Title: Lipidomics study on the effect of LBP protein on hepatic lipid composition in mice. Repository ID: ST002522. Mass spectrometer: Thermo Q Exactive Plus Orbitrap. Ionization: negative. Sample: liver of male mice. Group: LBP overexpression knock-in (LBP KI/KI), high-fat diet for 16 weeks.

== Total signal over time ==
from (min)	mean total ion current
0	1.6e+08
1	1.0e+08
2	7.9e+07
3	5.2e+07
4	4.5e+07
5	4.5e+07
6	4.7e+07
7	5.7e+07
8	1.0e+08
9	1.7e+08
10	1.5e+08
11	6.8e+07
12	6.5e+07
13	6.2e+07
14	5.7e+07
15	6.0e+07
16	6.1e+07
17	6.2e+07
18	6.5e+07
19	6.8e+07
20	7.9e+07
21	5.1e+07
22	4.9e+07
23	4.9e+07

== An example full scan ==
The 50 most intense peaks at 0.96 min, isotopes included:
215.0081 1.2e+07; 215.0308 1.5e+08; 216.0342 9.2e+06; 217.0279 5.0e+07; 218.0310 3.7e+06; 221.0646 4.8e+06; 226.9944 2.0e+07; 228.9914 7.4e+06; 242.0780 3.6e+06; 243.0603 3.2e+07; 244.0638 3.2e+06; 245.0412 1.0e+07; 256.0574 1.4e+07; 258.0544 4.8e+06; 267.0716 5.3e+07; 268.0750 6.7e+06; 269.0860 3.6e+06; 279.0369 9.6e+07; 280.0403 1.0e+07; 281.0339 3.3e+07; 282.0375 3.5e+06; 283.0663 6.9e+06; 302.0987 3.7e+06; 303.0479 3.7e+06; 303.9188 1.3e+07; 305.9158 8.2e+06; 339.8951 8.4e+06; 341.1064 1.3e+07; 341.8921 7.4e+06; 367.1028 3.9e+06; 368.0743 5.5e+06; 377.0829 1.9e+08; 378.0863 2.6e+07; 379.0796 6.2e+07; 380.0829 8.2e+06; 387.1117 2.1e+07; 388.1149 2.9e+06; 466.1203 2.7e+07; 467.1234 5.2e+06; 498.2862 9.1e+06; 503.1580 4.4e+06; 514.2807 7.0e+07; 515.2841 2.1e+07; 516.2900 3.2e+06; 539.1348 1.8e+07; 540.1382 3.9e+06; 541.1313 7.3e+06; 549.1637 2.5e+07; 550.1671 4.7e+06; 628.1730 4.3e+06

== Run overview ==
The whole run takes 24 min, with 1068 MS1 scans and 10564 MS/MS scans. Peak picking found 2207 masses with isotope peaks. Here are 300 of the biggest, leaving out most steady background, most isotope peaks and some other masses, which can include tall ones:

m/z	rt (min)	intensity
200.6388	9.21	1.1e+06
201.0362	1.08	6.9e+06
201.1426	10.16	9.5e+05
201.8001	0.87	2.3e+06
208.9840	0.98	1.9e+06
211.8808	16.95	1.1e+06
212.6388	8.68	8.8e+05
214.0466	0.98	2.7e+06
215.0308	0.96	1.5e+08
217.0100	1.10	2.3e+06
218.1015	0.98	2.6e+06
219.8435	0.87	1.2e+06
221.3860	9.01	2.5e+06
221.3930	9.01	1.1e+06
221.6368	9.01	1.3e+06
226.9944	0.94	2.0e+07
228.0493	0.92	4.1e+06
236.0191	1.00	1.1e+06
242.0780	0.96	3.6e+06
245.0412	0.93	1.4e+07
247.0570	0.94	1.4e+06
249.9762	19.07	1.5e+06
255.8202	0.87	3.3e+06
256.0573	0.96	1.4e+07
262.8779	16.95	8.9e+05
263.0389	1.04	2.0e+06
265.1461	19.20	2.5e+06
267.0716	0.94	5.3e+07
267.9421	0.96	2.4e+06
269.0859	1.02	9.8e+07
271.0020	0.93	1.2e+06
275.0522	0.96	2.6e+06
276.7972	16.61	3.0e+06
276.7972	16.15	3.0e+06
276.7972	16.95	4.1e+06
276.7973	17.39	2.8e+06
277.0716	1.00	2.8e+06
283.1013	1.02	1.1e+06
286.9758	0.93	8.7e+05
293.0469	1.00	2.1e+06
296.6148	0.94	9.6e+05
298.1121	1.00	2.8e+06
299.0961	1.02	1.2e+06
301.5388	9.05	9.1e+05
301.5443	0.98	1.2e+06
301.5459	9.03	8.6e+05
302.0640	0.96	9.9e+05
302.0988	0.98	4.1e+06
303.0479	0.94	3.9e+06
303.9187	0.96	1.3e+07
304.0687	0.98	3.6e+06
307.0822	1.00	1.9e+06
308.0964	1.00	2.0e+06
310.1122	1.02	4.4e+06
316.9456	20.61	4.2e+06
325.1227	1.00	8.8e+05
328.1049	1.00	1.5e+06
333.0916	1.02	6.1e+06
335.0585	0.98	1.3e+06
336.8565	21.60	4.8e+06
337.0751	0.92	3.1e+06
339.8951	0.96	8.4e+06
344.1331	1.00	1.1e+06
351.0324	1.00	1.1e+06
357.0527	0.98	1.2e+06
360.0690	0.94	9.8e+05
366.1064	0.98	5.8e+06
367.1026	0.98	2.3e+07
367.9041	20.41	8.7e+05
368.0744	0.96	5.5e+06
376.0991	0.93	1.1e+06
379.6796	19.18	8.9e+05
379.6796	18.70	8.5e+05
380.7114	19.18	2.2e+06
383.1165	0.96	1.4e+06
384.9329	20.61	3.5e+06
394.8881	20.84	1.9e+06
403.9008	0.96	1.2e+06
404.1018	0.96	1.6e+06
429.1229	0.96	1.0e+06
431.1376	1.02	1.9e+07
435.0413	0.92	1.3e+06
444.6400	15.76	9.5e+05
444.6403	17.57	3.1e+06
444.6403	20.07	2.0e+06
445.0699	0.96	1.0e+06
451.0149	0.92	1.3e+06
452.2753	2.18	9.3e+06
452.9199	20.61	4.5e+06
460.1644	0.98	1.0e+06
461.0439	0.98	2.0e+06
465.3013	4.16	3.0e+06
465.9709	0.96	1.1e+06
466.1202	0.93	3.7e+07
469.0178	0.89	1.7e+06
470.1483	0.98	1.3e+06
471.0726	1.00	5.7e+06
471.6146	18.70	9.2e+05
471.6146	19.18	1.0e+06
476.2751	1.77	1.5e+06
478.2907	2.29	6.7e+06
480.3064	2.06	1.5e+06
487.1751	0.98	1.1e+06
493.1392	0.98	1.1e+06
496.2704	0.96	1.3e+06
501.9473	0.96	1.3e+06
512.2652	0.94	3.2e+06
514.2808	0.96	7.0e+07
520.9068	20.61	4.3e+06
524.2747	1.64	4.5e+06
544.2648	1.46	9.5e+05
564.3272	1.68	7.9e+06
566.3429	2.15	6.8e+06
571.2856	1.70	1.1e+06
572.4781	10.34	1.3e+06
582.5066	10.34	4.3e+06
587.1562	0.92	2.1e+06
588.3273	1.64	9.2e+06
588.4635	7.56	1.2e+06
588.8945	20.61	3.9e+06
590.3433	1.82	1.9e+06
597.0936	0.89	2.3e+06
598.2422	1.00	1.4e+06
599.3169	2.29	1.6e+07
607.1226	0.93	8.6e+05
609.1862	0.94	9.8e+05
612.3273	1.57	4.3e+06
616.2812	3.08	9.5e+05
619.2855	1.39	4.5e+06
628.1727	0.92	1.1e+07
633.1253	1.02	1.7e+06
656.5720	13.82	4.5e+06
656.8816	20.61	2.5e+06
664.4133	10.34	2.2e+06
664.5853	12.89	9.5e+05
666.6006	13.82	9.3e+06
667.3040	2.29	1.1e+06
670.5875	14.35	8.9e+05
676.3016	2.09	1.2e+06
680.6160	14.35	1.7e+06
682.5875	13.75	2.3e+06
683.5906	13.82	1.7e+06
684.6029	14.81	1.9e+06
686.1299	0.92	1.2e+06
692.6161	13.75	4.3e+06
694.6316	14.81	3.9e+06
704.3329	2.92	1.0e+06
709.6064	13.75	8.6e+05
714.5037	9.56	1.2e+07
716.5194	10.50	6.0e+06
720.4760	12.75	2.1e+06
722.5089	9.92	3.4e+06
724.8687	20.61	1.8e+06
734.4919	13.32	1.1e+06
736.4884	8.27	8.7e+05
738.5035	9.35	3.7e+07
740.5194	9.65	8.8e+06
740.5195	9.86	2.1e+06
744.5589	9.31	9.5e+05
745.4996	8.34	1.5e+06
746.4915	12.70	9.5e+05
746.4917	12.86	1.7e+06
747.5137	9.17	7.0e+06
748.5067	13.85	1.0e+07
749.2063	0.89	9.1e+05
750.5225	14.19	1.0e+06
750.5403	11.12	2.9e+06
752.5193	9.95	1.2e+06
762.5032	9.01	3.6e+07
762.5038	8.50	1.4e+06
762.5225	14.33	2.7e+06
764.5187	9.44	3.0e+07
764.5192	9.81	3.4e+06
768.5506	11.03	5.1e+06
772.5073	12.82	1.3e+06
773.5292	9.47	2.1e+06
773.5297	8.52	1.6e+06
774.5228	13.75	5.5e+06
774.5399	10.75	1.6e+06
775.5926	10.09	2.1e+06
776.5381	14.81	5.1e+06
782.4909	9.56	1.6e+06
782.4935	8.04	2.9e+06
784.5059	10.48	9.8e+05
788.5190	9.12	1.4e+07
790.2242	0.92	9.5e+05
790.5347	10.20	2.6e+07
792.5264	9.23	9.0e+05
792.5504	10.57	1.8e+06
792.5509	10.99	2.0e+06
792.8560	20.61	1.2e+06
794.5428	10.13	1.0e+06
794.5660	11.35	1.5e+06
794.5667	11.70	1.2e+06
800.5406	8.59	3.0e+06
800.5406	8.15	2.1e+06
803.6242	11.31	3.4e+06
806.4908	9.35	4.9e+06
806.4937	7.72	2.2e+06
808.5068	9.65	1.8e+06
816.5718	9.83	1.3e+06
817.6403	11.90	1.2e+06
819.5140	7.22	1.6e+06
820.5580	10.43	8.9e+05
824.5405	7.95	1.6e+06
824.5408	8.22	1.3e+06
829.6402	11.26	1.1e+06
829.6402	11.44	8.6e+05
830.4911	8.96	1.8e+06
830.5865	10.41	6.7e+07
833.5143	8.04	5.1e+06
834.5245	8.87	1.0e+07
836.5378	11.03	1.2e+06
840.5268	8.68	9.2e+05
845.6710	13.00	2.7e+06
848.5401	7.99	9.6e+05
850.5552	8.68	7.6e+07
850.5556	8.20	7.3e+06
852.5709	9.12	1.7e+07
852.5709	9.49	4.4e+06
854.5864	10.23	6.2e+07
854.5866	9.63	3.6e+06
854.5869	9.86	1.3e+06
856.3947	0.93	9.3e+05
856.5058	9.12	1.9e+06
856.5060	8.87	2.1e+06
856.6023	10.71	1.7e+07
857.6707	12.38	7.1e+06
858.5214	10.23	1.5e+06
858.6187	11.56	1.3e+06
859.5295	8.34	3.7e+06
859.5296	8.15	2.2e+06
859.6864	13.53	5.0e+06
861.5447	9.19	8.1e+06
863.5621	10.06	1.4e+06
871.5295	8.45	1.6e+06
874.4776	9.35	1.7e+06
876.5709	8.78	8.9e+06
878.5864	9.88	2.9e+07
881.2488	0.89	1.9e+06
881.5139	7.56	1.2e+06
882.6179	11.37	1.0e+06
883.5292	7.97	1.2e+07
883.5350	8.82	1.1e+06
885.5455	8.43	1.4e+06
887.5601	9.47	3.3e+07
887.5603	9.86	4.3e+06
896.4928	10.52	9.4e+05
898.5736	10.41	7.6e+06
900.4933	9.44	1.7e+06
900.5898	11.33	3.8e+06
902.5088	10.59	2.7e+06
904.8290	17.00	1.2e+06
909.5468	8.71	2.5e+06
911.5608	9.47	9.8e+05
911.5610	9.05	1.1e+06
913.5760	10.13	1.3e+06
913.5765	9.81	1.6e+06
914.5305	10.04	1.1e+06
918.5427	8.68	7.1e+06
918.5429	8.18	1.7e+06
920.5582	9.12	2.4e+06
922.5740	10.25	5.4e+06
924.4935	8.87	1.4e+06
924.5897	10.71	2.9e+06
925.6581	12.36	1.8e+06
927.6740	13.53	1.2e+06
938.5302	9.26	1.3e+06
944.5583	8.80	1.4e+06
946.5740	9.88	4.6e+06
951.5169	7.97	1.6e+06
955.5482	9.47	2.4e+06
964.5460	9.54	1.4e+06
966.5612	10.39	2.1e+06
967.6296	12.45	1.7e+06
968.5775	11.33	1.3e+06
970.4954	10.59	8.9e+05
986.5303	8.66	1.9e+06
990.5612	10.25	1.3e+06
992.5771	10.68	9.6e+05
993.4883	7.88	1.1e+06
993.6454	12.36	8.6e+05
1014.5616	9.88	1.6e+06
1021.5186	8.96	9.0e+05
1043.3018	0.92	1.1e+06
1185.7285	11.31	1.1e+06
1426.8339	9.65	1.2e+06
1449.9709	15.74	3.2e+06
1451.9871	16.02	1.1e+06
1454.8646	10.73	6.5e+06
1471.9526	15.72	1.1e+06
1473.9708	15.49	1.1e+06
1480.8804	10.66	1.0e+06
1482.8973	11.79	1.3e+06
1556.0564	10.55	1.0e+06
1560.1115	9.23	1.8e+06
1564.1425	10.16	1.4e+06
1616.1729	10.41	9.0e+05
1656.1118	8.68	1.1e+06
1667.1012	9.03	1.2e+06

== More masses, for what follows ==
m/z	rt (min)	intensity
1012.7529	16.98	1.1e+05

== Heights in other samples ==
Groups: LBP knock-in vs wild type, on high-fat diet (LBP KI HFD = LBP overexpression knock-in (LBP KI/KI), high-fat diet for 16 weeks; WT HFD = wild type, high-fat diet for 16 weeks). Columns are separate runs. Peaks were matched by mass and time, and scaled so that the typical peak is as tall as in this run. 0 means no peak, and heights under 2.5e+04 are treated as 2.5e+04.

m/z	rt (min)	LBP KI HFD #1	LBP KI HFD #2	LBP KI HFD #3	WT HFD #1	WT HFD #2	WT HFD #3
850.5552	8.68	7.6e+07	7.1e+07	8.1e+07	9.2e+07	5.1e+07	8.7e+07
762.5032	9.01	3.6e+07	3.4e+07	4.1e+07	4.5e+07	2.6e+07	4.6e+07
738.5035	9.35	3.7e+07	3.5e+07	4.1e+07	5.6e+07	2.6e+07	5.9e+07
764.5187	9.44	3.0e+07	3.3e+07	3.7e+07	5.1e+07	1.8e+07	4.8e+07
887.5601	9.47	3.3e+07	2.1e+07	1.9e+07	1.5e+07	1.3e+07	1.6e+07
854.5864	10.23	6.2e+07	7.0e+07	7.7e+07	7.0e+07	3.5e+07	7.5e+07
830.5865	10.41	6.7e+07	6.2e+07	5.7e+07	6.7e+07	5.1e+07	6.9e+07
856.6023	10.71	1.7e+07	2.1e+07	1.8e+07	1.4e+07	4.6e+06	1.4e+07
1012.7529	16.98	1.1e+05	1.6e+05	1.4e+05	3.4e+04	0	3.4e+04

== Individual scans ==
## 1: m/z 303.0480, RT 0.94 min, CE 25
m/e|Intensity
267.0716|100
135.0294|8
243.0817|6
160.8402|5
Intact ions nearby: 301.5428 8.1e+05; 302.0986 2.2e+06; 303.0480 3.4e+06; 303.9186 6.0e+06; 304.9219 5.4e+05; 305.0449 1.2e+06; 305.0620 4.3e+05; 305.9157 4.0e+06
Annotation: [M+Cl]- of C10H12N4O5, probably Inosine, O=c1nc[nH]c2c1ncn2C1OC(CO)C(O)C1O. Estimated probability 0.74. Likely class: Purine nucleosides.
Peak formulas, by exact mass: m/z 267.0716 C10H11N4O5- loss of HCl
Possible structures for C10H12N4O5 [M+Cl]- (probability): 74% Inosine, O=c1nc[nH]c2c1ncn2C1OC(CO)C(O)C1O | 12% Allopurinol riboside, OCC1OC(n2ncc3c(O)ncnc32)C(O)C1O | 14% something else

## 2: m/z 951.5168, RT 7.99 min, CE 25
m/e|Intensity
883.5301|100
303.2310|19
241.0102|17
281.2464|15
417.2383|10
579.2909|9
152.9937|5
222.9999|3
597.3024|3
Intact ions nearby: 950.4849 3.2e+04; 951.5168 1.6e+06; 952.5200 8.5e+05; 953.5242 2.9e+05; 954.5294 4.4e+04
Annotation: Lipid PI 38:5 (C47H81O13P, [M-H+HCOONa]-); chains and positions are not fixed. This ion alone may not settle the call. Estimated probability 0.90.
Peak formulas, by exact mass: m/z 281.2464 C18H33O2- | m/z 303.2310 C20H31O2-

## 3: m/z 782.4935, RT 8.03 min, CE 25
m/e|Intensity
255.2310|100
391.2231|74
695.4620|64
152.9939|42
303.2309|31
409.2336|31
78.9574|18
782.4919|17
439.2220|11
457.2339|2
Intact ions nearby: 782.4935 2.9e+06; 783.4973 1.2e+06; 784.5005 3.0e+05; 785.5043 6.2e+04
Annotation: phosphatidylserine; PS 16:0_20:4; C42H74NO10P; [M-H]-.
Peak formulas, by exact mass: m/z 152.9939 C3H6O5P- | m/z 255.2310 C16H31O2- | m/z 303.2309 C20H31O2- | m/z 391.2231 C19H36O6P- | m/z 409.2336 C19H38O7P- | m/z 439.2220 C23H36O6P- | m/z 695.4620 C39H68O8P- loss of C3H5NO2 | m/z 782.4919 C42H73NO10P- (precursor)

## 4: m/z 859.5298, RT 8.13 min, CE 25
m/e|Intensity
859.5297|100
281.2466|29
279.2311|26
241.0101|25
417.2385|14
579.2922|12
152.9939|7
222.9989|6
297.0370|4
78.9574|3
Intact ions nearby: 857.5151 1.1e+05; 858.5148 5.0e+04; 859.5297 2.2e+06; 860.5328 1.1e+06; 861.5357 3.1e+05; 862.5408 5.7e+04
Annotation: PI 18:1_18:2, C45H81O13P, [M-H]-; phosphatidylinositol by its class-specific fragments.
Peak formulas, by exact mass: m/z 152.9939 C3H6O5P- | m/z 222.9989 C6H8O7P- | m/z 241.0101 C6H10O8P- | m/z 279.2311 C18H31O2- | m/z 281.2466 C18H33O2- | m/z 417.2385 C21H38O6P- | m/z 859.5297 C45H80O13P- (precursor)

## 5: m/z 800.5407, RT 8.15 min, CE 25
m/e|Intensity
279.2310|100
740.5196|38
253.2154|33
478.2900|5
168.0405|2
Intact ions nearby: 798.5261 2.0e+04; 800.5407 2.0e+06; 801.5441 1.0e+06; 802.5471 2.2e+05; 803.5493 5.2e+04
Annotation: The fragments point to phosphatidylcholine: PC 16:1_18:2, C42H78NO8P, [M+HCOO]-.
Peak formulas, by exact mass: m/z 253.2154 C16H29O2- | m/z 279.2310 C18H31O2- | m/z 478.2900 C23H45NO7P- | m/z 740.5196 C41H75NO8P- loss of C2H4O2

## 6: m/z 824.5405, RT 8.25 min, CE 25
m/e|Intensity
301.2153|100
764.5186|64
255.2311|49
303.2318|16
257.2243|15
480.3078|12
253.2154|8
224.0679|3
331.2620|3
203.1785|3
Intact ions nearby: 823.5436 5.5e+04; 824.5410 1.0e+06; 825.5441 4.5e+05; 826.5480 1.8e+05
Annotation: The fragments point to phosphatidylcholine: PC 16:0_20:5, C44H78NO8P, [M+HCOO]-.
Peak formulas, by exact mass: m/z 253.2154 C16H29O2- | m/z 255.2311 C16H31O2- | m/z 301.2153 C20H29O2- | m/z 764.5186 C43H75NO8P- loss of C2H4O2

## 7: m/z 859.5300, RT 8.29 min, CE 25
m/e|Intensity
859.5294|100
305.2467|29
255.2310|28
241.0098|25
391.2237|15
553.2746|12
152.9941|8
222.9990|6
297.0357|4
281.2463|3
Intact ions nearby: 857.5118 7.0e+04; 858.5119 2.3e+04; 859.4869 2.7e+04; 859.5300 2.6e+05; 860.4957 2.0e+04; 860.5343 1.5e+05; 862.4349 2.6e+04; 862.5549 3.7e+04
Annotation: Fragments are those of a phosphatidylinositol. Mass fits PI 16:0_20:3, C45H81O13P, as [M-H]-.
Peak formulas, by exact mass: m/z 152.9941 C3H6O5P- | m/z 222.9990 C6H8O7P- | m/z 241.0098 C6H10O8P- | m/z 255.2310 C16H31O2- | m/z 281.2463 C18H33O2- | m/z 297.0357 C9H14O9P- | m/z 305.2467 C20H33O2- | m/z 553.2746 C25H46O11P- | m/z 859.5294 C45H80O13P- (precursor)

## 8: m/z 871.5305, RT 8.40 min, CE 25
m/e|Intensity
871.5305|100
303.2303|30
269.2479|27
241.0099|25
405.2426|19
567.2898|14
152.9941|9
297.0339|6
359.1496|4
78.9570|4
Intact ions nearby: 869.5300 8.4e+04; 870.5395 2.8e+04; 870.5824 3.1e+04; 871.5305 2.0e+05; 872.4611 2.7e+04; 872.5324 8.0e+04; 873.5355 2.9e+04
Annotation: Fragments are those of a phosphatidylinositol. Mass fits PI 17:0_20:4, C46H81O13P, as [M-H]-. Double-bond positions are not determined.
Peak formulas, by exact mass: m/z 152.9941 C3H6O5P- | m/z 241.0099 C6H10O8P- | m/z 303.2303 C20H31O2- | m/z 567.2898 C26H48O11P- | m/z 871.5305 C46H80O13P- (precursor)

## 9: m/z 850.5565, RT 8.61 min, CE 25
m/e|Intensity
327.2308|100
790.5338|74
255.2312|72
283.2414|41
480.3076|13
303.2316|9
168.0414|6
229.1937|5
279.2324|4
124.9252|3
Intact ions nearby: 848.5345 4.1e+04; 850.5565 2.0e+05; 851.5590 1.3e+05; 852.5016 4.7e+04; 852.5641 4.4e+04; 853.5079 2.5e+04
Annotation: The fragments point to phosphatidylcholine: PC 16:0_22:6, C46H80NO8P, [M+HCOO]-. Double-bond positions are not determined.
Peak formulas, by exact mass: m/z 168.0414 C4H11NO4P- | m/z 229.1937 C17H25- | m/z 255.2312 C16H31O2- | m/z 283.2414 C21H31- | m/z 327.2308 C22H31O2- | m/z 480.3076 C30H42NO4- | m/z 790.5338 C45H77NO8P- loss of C2H4O2

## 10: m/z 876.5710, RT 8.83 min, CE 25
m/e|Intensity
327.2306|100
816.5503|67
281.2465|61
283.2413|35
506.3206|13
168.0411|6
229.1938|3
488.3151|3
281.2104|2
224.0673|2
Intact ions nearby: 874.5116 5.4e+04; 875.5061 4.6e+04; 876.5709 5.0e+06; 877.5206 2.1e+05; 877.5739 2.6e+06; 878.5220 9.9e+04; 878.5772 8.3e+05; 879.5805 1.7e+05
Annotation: The fragments point to phosphatidylcholine: PC 18:1_22:6, C48H82NO8P, [M+HCOO]-.
Peak formulas, by exact mass: m/z 168.0411 C4H11NO4P- | m/z 281.2465 C18H33O2- | m/z 283.2413 C21H31- | m/z 327.2306 C22H31O2- | m/z 506.3206 C25H49NO7P- | m/z 816.5503 C47H79NO8P- loss of C2H4O2

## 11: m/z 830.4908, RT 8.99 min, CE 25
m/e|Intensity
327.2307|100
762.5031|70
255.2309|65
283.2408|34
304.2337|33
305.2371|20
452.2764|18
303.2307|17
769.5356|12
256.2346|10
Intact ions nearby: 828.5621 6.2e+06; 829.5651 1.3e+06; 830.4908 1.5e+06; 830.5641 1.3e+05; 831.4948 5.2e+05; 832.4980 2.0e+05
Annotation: Likely the lipid PE 38:6 (C43H74NO8P, [M-H+HCOONa]-). This ion alone may not settle the call. Estimated probability 0.89.
Peak formulas, by exact mass: m/z 255.2309 C16H31O2- | m/z 283.2408 C21H31- | m/z 303.2307 C20H31O2- | m/z 327.2307 C22H31O2- | m/z 452.2764 C28H38NO4- | m/z 762.5031 C43H73NO8P- loss of CHNaO2

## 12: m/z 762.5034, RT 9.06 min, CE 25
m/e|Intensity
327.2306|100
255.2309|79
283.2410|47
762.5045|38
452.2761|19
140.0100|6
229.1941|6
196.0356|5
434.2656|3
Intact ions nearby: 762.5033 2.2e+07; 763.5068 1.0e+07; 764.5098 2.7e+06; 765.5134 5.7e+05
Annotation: Comes out with scan 11, and the two masses fit one molecule, C43H74NO8P, as [M-H+HCOONa]- there and [M-H]- here. Fragments are those of a phosphatidylethanolamine. Mass fits PE 16:0_22:6, C43H74NO8P, as [M-H]-.
Peak formulas, by exact mass: m/z 140.0100 C2H7NO4P- | m/z 196.0356 C5H11NO5P- | m/z 229.1941 C17H25- | m/z 255.2309 C16H31O2- | m/z 283.2410 C21H31- | m/z 327.2306 C22H31O2- | m/z 762.5045 C43H73NO8P- (precursor)

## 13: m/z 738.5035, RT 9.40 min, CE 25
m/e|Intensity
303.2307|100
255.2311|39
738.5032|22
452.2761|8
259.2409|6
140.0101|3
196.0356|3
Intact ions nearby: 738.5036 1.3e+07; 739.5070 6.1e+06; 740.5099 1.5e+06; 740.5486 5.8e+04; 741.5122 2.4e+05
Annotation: Lipid: PE 16:0_20:4 (C41H74NO8P, [M-H]-).
Peak formulas, by exact mass: m/z 255.2311 C16H31O2- | m/z 259.2409 C19H31- | m/z 303.2307 C20H31O2- | m/z 452.2761 C21H43NO7P- | m/z 738.5032 C41H73NO8P- (precursor)

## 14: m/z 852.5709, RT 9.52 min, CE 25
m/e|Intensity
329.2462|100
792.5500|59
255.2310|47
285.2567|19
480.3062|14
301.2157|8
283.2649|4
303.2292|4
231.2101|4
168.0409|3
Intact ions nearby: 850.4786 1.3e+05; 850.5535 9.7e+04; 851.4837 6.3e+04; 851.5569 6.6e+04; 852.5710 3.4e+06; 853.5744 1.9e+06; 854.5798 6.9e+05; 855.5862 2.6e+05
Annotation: Lipid: PC 16:0_22:5 (C46H82NO8P, [M+HCOO]-).
Peak formulas, by exact mass: m/z 255.2310 C16H31O2- | m/z 285.2567 C21H33- | m/z 301.2157 C20H29O2- | m/z 329.2462 C22H33O2- | m/z 480.3062 C23H47NO7P- | m/z 792.5500 C45H79NO8P- loss of C2H4O2

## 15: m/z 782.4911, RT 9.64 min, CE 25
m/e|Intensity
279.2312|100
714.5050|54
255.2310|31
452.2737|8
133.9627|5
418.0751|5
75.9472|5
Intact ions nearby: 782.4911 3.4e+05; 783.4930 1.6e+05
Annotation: Likely the lipid PE 34:2 (C39H74NO8P, [M-H+HCOONa]-). This ion alone may not settle the call. Estimated probability 0.80.
Peak formulas, by exact mass: m/z 255.2310 C16H31O2- | m/z 279.2312 C18H31O2-

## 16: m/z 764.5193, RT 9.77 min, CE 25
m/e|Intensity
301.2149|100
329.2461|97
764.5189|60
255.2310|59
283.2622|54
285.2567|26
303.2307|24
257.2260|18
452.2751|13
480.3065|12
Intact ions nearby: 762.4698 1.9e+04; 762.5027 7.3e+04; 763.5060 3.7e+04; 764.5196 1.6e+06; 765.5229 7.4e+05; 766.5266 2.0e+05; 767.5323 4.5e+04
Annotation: [M-H]- of PE 38:5, C43H76NO8P (rule-based lipid annotation).
Peak formulas, by exact mass: m/z 255.2310 C16H31O2- | m/z 257.2260 C19H29- | m/z 283.2622 C18H35O2- | m/z 285.2567 C21H33- | m/z 301.2149 C20H29O2- | m/z 303.2307 C20H31O2- | m/z 329.2461 C22H33O2- | m/z 452.2751 C21H43NO7P- | m/z 480.3065 C23H47NO7P- | m/z 764.5189 C43H75NO8P- (precursor)

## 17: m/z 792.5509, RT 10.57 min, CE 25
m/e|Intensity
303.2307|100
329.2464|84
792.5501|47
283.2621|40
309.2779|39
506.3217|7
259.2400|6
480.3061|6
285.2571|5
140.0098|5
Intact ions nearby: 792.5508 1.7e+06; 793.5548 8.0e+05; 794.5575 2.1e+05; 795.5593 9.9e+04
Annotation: [M-H]- of PE 40:5, C45H80NO8P (rule-based lipid annotation).
Peak formulas, by exact mass: m/z 140.0098 C2H7NO4P- | m/z 283.2621 C18H35O2- | m/z 285.2571 C21H33- | m/z 303.2307 C20H31O2- | m/z 309.2779 C20H37O2- | m/z 329.2464 C22H33O2- | m/z 480.3061 C23H47NO7P- | m/z 506.3217 C25H49NO7P- | m/z 792.5501 C45H79NO8P- (precursor)

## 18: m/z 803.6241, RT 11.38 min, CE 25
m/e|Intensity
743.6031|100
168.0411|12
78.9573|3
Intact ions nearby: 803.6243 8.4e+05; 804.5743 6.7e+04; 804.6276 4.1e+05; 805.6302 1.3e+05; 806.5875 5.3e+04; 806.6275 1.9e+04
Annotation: Lipid SM 38:1;O2 (C43H87N2O6P, [M+HCOO]-); chains and positions are not fixed. Estimated probability 0.99.
Peak formulas, by exact mass: m/z 168.0411 C4H11NO4P- | m/z 743.6031 C42H84N2O6P- loss of C2H4O2

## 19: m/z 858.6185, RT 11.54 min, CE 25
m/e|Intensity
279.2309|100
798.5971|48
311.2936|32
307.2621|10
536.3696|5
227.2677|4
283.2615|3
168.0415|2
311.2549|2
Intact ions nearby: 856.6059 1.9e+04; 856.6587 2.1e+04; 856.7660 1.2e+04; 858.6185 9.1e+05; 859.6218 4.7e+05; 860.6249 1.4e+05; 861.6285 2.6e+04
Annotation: phosphatidylcholine; PC 18:2_20:0; C46H88NO8P; [M+HCOO]-.
Peak formulas, by exact mass: m/z 279.2309 C18H31O2- | m/z 307.2621 C20H35O2- | m/z 311.2936 C20H39O2- | m/z 536.3696 C27H55NO7P- | m/z 798.5971 C45H85NO8P- loss of C2H4O2

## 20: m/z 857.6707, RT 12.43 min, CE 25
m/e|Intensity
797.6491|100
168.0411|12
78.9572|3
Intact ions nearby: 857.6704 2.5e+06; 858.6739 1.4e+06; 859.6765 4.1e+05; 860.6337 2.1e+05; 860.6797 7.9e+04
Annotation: Lipid SM 42:2;O2 (C47H93N2O6P, [M+HCOO]-); chains and positions are not fixed. Estimated probability 1.00.
Peak formulas, by exact mass: m/z 168.0411 C4H11NO4P- | m/z 797.6491 C46H90N2O6P- loss of C2H4O2

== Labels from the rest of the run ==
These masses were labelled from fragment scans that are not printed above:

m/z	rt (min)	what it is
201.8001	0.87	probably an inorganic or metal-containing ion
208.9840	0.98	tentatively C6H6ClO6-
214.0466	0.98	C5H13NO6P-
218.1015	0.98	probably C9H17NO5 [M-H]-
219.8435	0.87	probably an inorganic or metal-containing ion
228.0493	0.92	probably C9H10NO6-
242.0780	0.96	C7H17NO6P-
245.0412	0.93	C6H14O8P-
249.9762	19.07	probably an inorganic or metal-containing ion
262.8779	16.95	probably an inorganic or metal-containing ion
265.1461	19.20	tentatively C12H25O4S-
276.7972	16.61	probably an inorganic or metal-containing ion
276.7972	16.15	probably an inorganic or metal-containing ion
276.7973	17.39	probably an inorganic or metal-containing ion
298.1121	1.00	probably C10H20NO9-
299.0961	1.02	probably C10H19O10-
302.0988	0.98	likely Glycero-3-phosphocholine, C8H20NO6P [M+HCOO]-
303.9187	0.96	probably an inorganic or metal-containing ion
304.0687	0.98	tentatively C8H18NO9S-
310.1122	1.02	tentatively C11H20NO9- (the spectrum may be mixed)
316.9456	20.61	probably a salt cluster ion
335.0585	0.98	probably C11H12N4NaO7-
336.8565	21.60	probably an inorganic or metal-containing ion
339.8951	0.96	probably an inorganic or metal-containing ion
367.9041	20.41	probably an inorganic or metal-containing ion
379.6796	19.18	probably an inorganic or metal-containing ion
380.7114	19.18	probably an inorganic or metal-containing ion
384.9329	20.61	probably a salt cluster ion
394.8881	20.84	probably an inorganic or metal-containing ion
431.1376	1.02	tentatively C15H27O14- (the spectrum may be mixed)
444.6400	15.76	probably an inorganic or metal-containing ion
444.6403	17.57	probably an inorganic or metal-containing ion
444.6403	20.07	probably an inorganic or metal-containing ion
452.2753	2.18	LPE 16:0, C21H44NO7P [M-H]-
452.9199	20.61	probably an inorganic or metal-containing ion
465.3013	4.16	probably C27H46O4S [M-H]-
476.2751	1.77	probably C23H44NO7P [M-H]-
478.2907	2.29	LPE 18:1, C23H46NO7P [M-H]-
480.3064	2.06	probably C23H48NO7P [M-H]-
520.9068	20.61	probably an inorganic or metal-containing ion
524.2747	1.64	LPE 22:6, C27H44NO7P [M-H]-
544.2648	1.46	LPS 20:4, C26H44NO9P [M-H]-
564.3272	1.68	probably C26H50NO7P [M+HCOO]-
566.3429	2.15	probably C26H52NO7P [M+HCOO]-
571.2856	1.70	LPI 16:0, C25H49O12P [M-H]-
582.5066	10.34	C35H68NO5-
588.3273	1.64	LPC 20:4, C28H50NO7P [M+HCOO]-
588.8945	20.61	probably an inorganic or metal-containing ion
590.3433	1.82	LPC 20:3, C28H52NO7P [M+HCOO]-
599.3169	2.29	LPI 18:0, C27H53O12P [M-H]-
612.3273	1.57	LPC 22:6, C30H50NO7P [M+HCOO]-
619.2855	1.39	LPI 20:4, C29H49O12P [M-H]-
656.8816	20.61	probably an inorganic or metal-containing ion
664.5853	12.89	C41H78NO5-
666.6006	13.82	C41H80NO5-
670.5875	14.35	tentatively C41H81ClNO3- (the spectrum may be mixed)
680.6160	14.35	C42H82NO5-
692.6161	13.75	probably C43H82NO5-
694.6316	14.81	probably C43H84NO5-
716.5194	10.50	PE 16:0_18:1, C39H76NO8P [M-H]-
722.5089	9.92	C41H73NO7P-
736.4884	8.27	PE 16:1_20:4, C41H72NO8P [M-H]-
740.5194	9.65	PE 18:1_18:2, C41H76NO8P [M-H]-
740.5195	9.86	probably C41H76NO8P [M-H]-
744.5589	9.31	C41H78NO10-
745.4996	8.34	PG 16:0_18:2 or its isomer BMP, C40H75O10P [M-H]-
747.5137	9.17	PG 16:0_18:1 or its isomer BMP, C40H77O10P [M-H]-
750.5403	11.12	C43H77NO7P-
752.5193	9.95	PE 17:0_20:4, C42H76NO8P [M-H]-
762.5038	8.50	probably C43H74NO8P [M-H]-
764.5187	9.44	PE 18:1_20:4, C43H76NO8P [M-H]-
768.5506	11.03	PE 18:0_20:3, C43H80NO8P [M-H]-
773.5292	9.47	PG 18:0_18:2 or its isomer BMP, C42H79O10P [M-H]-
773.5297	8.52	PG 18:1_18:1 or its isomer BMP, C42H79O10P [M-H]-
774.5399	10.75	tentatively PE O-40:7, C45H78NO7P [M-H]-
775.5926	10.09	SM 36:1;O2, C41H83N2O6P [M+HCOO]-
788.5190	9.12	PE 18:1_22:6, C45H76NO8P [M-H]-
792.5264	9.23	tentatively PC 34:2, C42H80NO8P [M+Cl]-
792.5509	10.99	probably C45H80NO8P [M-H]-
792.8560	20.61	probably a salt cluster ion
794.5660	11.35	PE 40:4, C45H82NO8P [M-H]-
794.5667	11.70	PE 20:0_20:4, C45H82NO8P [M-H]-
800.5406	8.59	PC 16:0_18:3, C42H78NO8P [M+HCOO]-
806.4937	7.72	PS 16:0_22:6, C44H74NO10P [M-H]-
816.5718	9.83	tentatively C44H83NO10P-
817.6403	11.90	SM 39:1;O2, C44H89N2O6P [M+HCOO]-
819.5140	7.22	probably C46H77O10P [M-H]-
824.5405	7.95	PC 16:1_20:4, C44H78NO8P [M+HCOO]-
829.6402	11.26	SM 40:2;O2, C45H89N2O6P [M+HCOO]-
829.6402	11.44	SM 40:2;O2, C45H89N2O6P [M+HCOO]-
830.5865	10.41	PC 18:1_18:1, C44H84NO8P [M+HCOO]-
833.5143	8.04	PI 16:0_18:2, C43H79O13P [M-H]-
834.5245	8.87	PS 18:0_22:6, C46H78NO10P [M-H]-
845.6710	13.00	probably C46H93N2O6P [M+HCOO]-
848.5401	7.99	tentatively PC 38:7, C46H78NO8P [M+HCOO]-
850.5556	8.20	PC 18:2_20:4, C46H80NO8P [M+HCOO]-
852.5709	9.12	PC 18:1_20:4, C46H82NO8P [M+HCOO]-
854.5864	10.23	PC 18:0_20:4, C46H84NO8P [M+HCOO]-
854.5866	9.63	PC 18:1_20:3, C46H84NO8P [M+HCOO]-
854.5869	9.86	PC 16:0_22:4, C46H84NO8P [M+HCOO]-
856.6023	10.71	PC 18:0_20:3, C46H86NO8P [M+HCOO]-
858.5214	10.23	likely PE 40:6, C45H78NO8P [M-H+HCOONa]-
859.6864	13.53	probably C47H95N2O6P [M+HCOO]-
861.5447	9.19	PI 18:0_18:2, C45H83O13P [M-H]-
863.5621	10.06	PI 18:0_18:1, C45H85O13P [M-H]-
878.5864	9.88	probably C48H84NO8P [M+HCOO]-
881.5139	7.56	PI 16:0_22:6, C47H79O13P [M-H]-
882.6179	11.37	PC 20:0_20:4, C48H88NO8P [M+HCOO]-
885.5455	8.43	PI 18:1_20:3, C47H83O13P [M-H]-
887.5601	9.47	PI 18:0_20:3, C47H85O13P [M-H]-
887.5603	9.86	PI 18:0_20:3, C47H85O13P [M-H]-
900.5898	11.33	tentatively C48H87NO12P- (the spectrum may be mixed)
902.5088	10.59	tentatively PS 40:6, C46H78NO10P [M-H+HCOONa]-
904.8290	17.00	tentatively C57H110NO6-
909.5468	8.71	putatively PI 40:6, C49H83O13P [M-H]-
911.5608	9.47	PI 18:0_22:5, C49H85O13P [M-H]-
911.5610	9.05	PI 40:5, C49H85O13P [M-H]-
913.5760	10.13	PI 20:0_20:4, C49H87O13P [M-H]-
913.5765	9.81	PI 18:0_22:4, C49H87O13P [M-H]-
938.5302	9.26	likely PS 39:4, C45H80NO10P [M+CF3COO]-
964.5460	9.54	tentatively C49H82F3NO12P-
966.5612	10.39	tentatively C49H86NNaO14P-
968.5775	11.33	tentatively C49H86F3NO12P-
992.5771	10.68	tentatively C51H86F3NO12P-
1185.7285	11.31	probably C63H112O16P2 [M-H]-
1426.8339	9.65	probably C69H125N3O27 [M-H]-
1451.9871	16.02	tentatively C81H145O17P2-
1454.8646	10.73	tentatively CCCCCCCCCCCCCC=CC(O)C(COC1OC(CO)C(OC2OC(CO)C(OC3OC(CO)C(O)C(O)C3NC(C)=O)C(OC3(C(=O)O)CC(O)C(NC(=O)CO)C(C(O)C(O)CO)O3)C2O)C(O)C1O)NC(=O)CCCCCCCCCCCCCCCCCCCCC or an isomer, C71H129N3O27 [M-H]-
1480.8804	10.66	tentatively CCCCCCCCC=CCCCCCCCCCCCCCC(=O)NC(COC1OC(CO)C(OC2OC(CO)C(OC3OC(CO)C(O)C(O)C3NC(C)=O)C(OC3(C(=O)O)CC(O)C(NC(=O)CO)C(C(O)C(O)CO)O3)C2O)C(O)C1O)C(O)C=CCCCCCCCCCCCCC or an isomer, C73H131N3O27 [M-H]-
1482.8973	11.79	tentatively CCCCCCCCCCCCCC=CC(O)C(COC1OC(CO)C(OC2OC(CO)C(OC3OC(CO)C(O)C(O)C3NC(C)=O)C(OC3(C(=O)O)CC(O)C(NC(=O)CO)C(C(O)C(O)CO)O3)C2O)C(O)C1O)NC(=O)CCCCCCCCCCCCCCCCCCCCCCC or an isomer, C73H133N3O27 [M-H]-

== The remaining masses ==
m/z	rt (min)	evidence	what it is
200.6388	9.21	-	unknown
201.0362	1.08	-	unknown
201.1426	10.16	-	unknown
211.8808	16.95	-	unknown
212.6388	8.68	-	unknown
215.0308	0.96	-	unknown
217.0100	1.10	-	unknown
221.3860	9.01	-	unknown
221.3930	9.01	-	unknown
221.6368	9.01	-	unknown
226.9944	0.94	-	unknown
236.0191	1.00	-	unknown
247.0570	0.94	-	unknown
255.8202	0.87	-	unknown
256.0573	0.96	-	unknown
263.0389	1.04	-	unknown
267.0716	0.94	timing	probably [M-H]- of the molecule that gives 303.0479 (likely Inosine)
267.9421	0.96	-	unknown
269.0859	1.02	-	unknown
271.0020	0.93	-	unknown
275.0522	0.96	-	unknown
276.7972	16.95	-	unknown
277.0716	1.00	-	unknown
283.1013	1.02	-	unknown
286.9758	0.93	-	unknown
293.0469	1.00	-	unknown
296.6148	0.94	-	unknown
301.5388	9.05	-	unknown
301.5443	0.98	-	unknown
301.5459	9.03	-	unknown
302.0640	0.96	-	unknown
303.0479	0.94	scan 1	likely Inosine, C10H12N4O5 [M+Cl]-
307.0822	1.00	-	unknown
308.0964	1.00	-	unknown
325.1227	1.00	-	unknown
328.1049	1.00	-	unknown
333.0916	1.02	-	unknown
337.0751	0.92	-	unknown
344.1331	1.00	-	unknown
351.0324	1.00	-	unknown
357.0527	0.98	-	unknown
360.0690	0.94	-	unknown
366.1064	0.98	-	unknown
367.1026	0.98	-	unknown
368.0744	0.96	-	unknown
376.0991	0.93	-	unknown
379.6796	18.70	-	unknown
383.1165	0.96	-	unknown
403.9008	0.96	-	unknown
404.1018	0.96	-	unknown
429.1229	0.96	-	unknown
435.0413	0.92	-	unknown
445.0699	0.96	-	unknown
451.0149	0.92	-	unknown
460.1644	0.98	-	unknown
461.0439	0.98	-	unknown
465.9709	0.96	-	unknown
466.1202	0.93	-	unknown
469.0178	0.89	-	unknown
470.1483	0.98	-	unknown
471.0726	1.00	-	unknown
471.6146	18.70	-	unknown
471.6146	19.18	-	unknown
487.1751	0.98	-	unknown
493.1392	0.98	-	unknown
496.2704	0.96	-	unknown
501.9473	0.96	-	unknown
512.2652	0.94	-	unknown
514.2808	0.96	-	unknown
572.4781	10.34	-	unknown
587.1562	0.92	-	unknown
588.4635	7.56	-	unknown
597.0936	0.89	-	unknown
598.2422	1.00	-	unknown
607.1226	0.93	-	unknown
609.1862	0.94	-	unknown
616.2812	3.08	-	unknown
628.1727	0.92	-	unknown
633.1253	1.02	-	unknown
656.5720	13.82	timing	probably [M+Cl]- of the molecule that gives 666.6006 (C40H79NO3)
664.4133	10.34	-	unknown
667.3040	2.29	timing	probably [M-H+HCOONa]- of the molecule that gives 599.3169 (LPI 18:0)
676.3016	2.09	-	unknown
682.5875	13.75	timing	probably [M+Cl]- of the molecule that gives 692.6161 (C42H81NO3)
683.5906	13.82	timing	probably [M+NO3]- of the molecule that gives 666.6006 (C40H79NO3)
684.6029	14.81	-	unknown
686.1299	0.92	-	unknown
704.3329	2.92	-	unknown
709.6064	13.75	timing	probably [M+NO3]- of the molecule that gives 692.6161 (C42H81NO3)
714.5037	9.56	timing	probably [M-H]- of the molecule that gives 782.4909 (likely PE 34:2)
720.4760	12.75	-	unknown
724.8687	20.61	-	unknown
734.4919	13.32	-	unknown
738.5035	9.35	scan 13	PE 16:0_20:4, C41H74NO8P [M-H]-
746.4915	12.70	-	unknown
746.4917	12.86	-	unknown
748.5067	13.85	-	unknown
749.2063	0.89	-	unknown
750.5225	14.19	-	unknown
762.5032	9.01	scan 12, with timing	probably [M-H]- of the molecule that gives 830.4911 (likely PE 38:6)
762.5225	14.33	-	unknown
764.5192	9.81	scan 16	PE 38:5, C43H76NO8P [M-H]-
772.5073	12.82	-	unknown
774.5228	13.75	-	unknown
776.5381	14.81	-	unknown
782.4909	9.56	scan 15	likely PE 34:2, C39H74NO8P [M-H+HCOONa]-
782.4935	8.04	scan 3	PS 16:0_20:4, C42H74NO10P [M-H]-
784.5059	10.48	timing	probably [M-H+HCOONa]- of the molecule that gives 716.5194 (PE 16:0_18:1)
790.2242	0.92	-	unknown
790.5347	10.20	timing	probably [M-H]- of the molecule that gives 858.5214 (likely PE 40:6)
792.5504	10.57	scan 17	PE 40:5, C45H80NO8P [M-H]-
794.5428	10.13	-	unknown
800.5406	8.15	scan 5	PC 16:1_18:2, C42H78NO8P [M+HCOO]-
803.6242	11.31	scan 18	SM 38:1;O2, C43H87N2O6P [M+HCOO]-
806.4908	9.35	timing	probably [M-H+HCOONa]- of the molecule that gives 738.5035 (PE 16:0_20:4)
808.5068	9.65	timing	probably [M-H+HCOONa]- of the molecule that gives 740.5194 (PE 18:1_18:2)
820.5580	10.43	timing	probably [M+Cl]- of the molecule that gives 830.5865 (PC 18:1_18:1)
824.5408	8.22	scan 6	PC 16:0_20:5, C44H78NO8P [M+HCOO]-
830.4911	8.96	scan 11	likely PE 38:6, C43H74NO8P [M-H+HCOONa]-
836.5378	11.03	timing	probably [M-H+HCOONa]- of the molecule that gives 768.5506 (PE 18:0_20:3)
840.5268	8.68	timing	probably [M+Cl]- of the molecule that gives 850.5552 (PC 16:0_22:6)
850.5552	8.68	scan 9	PC 16:0_22:6, C46H80NO8P [M+HCOO]-
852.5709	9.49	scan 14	PC 16:0_22:5, C46H82NO8P [M+HCOO]-
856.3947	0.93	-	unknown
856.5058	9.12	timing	probably [M-H+HCOONa]- of the molecule that gives 788.5190 (PE 18:1_22:6)
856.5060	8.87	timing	probably [M+Na-2H]- of the molecule that gives 834.5245 (PS 18:0_22:6)
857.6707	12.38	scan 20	SM 42:2;O2, C47H93N2O6P [M+HCOO]-
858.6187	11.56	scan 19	PC 18:2_20:0, C46H88NO8P [M+HCOO]-
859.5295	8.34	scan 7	PI 16:0_20:3, C45H81O13P [M-H]-
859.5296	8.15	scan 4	PI 18:1_18:2, C45H81O13P [M-H]-
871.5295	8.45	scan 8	PI 17:0_20:4, C46H81O13P [M-H]-
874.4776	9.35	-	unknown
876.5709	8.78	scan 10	PC 18:1_22:6, C48H82NO8P [M+HCOO]-
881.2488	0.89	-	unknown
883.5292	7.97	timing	probably [M-H]- of the molecule that gives 951.5169 (likely PI 38:5)
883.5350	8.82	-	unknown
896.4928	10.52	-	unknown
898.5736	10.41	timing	probably [M+HCOO+HCOONa]- of the molecule that gives 830.5865 (PC 18:1_18:1)
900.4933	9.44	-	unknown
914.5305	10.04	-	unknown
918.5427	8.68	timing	probably [M+HCOO+HCOONa]- of the molecule that gives 850.5552 (PC 16:0_22:6)
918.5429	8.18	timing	probably [M+HCOO+HCOONa]- of the molecule that gives 850.5556 (PC 18:2_20:4)
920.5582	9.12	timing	probably [M+HCOO+HCOONa]- of the molecule that gives 852.5709 (PC 18:1_20:4)
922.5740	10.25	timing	probably [M+HCOO+HCOONa]- of the molecule that gives 854.5864 (PC 18:0_20:4)
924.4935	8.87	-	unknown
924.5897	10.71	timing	probably [M+HCOO+HCOONa]- of the molecule that gives 856.6023 (PC 18:0_20:3)
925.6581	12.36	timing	probably [M+HCOO+HCOONa]- of the molecule that gives 857.6707 (SM 42:2;O2)
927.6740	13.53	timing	probably [M+HCOO+HCOONa]- of the molecule that gives 859.6864 (C47H95N2O6P)
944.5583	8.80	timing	probably [M+HCOO+HCOONa]- of the molecule that gives 876.5709 (PC 18:1_22:6)
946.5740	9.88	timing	probably [M+HCOO+HCOONa]- of the molecule that gives 878.5864 (C48H84NO8P)
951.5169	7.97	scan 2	likely PI 38:5, C47H81O13P [M-H+HCOONa]-
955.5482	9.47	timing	probably [M-H+HCOONa]- of the molecule that gives 887.5601 (PI 18:0_20:3)
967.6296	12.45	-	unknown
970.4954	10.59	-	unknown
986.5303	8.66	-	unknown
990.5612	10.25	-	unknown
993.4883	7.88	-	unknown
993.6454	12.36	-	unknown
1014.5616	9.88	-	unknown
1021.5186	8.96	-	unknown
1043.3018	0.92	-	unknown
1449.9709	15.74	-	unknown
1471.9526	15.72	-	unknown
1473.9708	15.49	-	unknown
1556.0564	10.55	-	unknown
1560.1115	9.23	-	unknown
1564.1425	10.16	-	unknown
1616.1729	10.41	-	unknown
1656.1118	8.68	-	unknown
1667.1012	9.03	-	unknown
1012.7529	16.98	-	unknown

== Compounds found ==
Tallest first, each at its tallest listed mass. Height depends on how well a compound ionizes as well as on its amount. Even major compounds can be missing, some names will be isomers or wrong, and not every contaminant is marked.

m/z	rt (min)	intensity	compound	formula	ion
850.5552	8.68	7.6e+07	PC 16:0_22:6	C46H80NO8P	[M+HCOO]-
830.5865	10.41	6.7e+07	PC 18:1_18:1	C44H84NO8P	[M+HCOO]-
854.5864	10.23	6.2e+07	PC 18:0_20:4	C46H84NO8P	[M+HCOO]-
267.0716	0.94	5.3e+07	likely Inosine	C10H12N4O5	probably [M-H]-
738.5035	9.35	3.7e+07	PE 16:0_20:4	C41H74NO8P	[M-H]-
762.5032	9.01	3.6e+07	likely PE 38:6	C43H74NO8P	probably [M-H]-
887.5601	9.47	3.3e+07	PI 18:0_20:3	C47H85O13P	[M-H]-
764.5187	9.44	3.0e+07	PE 18:1_20:4	C43H76NO8P	[M-H]-
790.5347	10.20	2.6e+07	likely PE 40:6	C45H78NO8P	probably [M-H]-
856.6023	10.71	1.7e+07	PC 18:0_20:3	C46H86NO8P	[M+HCOO]-
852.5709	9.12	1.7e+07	PC 18:1_20:4	C46H82NO8P	[M+HCOO]-
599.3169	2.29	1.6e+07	LPI 18:0	C27H53O12P	[M-H]-
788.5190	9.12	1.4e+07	PE 18:1_22:6	C45H76NO8P	[M-H]-
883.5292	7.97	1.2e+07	likely PI 38:5	C47H81O13P	probably [M-H]-
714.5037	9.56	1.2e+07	likely PE 34:2	C39H74NO8P	probably [M-H]-
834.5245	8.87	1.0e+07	PS 18:0_22:6	C46H78NO10P	[M-H]-
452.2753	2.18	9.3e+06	LPE 16:0	C21H44NO7P	[M-H]-
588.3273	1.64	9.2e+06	LPC 20:4	C28H50NO7P	[M+HCOO]-
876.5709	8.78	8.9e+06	PC 18:1_22:6	C48H82NO8P	[M+HCOO]-
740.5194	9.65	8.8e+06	PE 18:1_18:2	C41H76NO8P	[M-H]-
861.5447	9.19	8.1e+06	PI 18:0_18:2	C45H83O13P	[M-H]-
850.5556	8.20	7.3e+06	PC 18:2_20:4	C46H80NO8P	[M+HCOO]-
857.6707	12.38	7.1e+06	SM 42:2;O2	C47H93N2O6P	[M+HCOO]-
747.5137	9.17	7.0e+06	PG 16:0_18:1 or its isomer BMP	C40H77O10P	[M-H]-
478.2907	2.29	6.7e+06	LPE 18:1	C23H46NO7P	[M-H]-
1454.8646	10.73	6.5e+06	tentatively CCCCCCCCCCCCCC=CC(O)C(COC1OC(CO)C(OC2OC(CO)C(OC3OC(CO)C(O)C(O)C3NC(C)=O)C(OC3(C(=O)O)CC(O)C(NC(=O)CO)C(C(O)C(O)CO)O3)C2O)C(O)C1O)NC(=O)CCCCCCCCCCCCCCCCCCCCC or an isomer	C71H129N3O27	[M-H]-
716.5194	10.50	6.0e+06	PE 16:0_18:1	C39H76NO8P	[M-H]-
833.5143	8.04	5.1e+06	PI 16:0_18:2	C43H79O13P	[M-H]-
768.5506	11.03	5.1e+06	PE 18:0_20:3	C43H80NO8P	[M-H]-
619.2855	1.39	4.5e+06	LPI 20:4	C29H49O12P	[M-H]-
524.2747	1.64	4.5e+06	LPE 22:6	C27H44NO7P	[M-H]-
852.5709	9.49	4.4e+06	PC 16:0_22:5	C46H82NO8P	[M+HCOO]-
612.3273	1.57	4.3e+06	LPC 22:6	C30H50NO7P	[M+HCOO]-
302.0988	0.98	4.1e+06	likely Glycero-3-phosphocholine	C8H20NO6P	[M+HCOO]-
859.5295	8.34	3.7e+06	PI 16:0_20:3	C45H81O13P	[M-H]-
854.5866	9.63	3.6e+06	PC 18:1_20:3	C46H84NO8P	[M+HCOO]-
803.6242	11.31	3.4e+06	SM 38:1;O2	C43H87N2O6P	[M+HCOO]-
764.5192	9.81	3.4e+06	PE 38:5	C43H76NO8P	[M-H]-
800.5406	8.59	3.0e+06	PC 16:0_18:3	C42H78NO8P	[M+HCOO]-
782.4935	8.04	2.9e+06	PS 16:0_20:4	C42H74NO10P	[M-H]-
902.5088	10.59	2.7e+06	tentatively PS 40:6	C46H78NO10P	[M-H+HCOONa]-
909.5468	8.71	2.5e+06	putatively PI 40:6	C49H83O13P	[M-H]-
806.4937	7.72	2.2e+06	PS 16:0_22:6	C44H74NO10P	[M-H]-
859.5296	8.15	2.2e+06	PI 18:1_18:2	C45H81O13P	[M-H]-
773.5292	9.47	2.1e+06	PG 18:0_18:2 or its isomer BMP	C42H79O10P	[M-H]-
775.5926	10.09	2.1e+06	SM 36:1;O2	C41H83N2O6P	[M+HCOO]-
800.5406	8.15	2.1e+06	PC 16:1_18:2	C42H78NO8P	[M+HCOO]-
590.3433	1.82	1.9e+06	LPC 20:3	C28H52NO7P	[M+HCOO]-
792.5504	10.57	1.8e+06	PE 40:5	C45H80NO8P	[M-H]-
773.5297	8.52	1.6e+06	PG 18:1_18:1 or its isomer BMP	C42H79O10P	[M-H]-
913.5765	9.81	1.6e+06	PI 18:0_22:4	C49H87O13P	[M-H]-
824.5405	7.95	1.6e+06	PC 16:1_20:4	C44H78NO8P	[M+HCOO]-
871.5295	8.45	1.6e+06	PI 17:0_20:4	C46H81O13P	[M-H]-
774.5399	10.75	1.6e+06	tentatively PE O-40:7	C45H78NO7P	[M-H]-
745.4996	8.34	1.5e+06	PG 16:0_18:2 or its isomer BMP	C40H75O10P	[M-H]-
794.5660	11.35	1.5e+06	PE 40:4	C45H82NO8P	[M-H]-
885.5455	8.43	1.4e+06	PI 18:1_20:3	C47H83O13P	[M-H]-
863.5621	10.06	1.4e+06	PI 18:0_18:1	C45H85O13P	[M-H]-
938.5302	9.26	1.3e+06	likely PS 39:4	C45H80NO10P	[M+CF3COO]-
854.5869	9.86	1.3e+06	PC 16:0_22:4	C46H84NO8P	[M+HCOO]-
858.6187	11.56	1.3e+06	PC 18:2_20:0	C46H88NO8P	[M+HCOO]-
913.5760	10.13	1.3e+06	PI 20:0_20:4	C49H87O13P	[M-H]-
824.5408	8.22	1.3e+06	PC 16:0_20:5	C44H78NO8P	[M+HCOO]-

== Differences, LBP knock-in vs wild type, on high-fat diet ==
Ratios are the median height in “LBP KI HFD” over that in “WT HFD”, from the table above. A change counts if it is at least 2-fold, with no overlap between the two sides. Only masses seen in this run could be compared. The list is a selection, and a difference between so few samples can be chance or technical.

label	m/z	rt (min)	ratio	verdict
unknown	1012.7529	16.98	4.1	higher in LBP KI HFD
PI 18:0_20:3, C47H85O13P [M-H]-	887.5601	9.47	1.4	no clear change
PC 18:0_20:3, C46H86NO8P [M+HCOO]-	856.6023	10.71	1.3	no clear change
PC 18:0_20:4, C46H84NO8P [M+HCOO]-	854.5864	10.23	1	no clear change
PC 18:1_18:1, C44H84NO8P [M+HCOO]-	830.5865	10.41	0.93	no clear change
PC 16:0_22:6, C46H80NO8P [M+HCOO]-	850.5552	8.68	0.87	no clear change
probably [M-H]- of the molecule that gives 830.4911 (likely PE 38:6)	762.5032	9.01	0.8	no clear change
PE 18:1_20:4, C43H76NO8P [M-H]-	764.5187	9.44	0.69	no clear change
PE 16:0_20:4, C41H74NO8P [M-H]-	738.5035	9.35	0.66	no clear change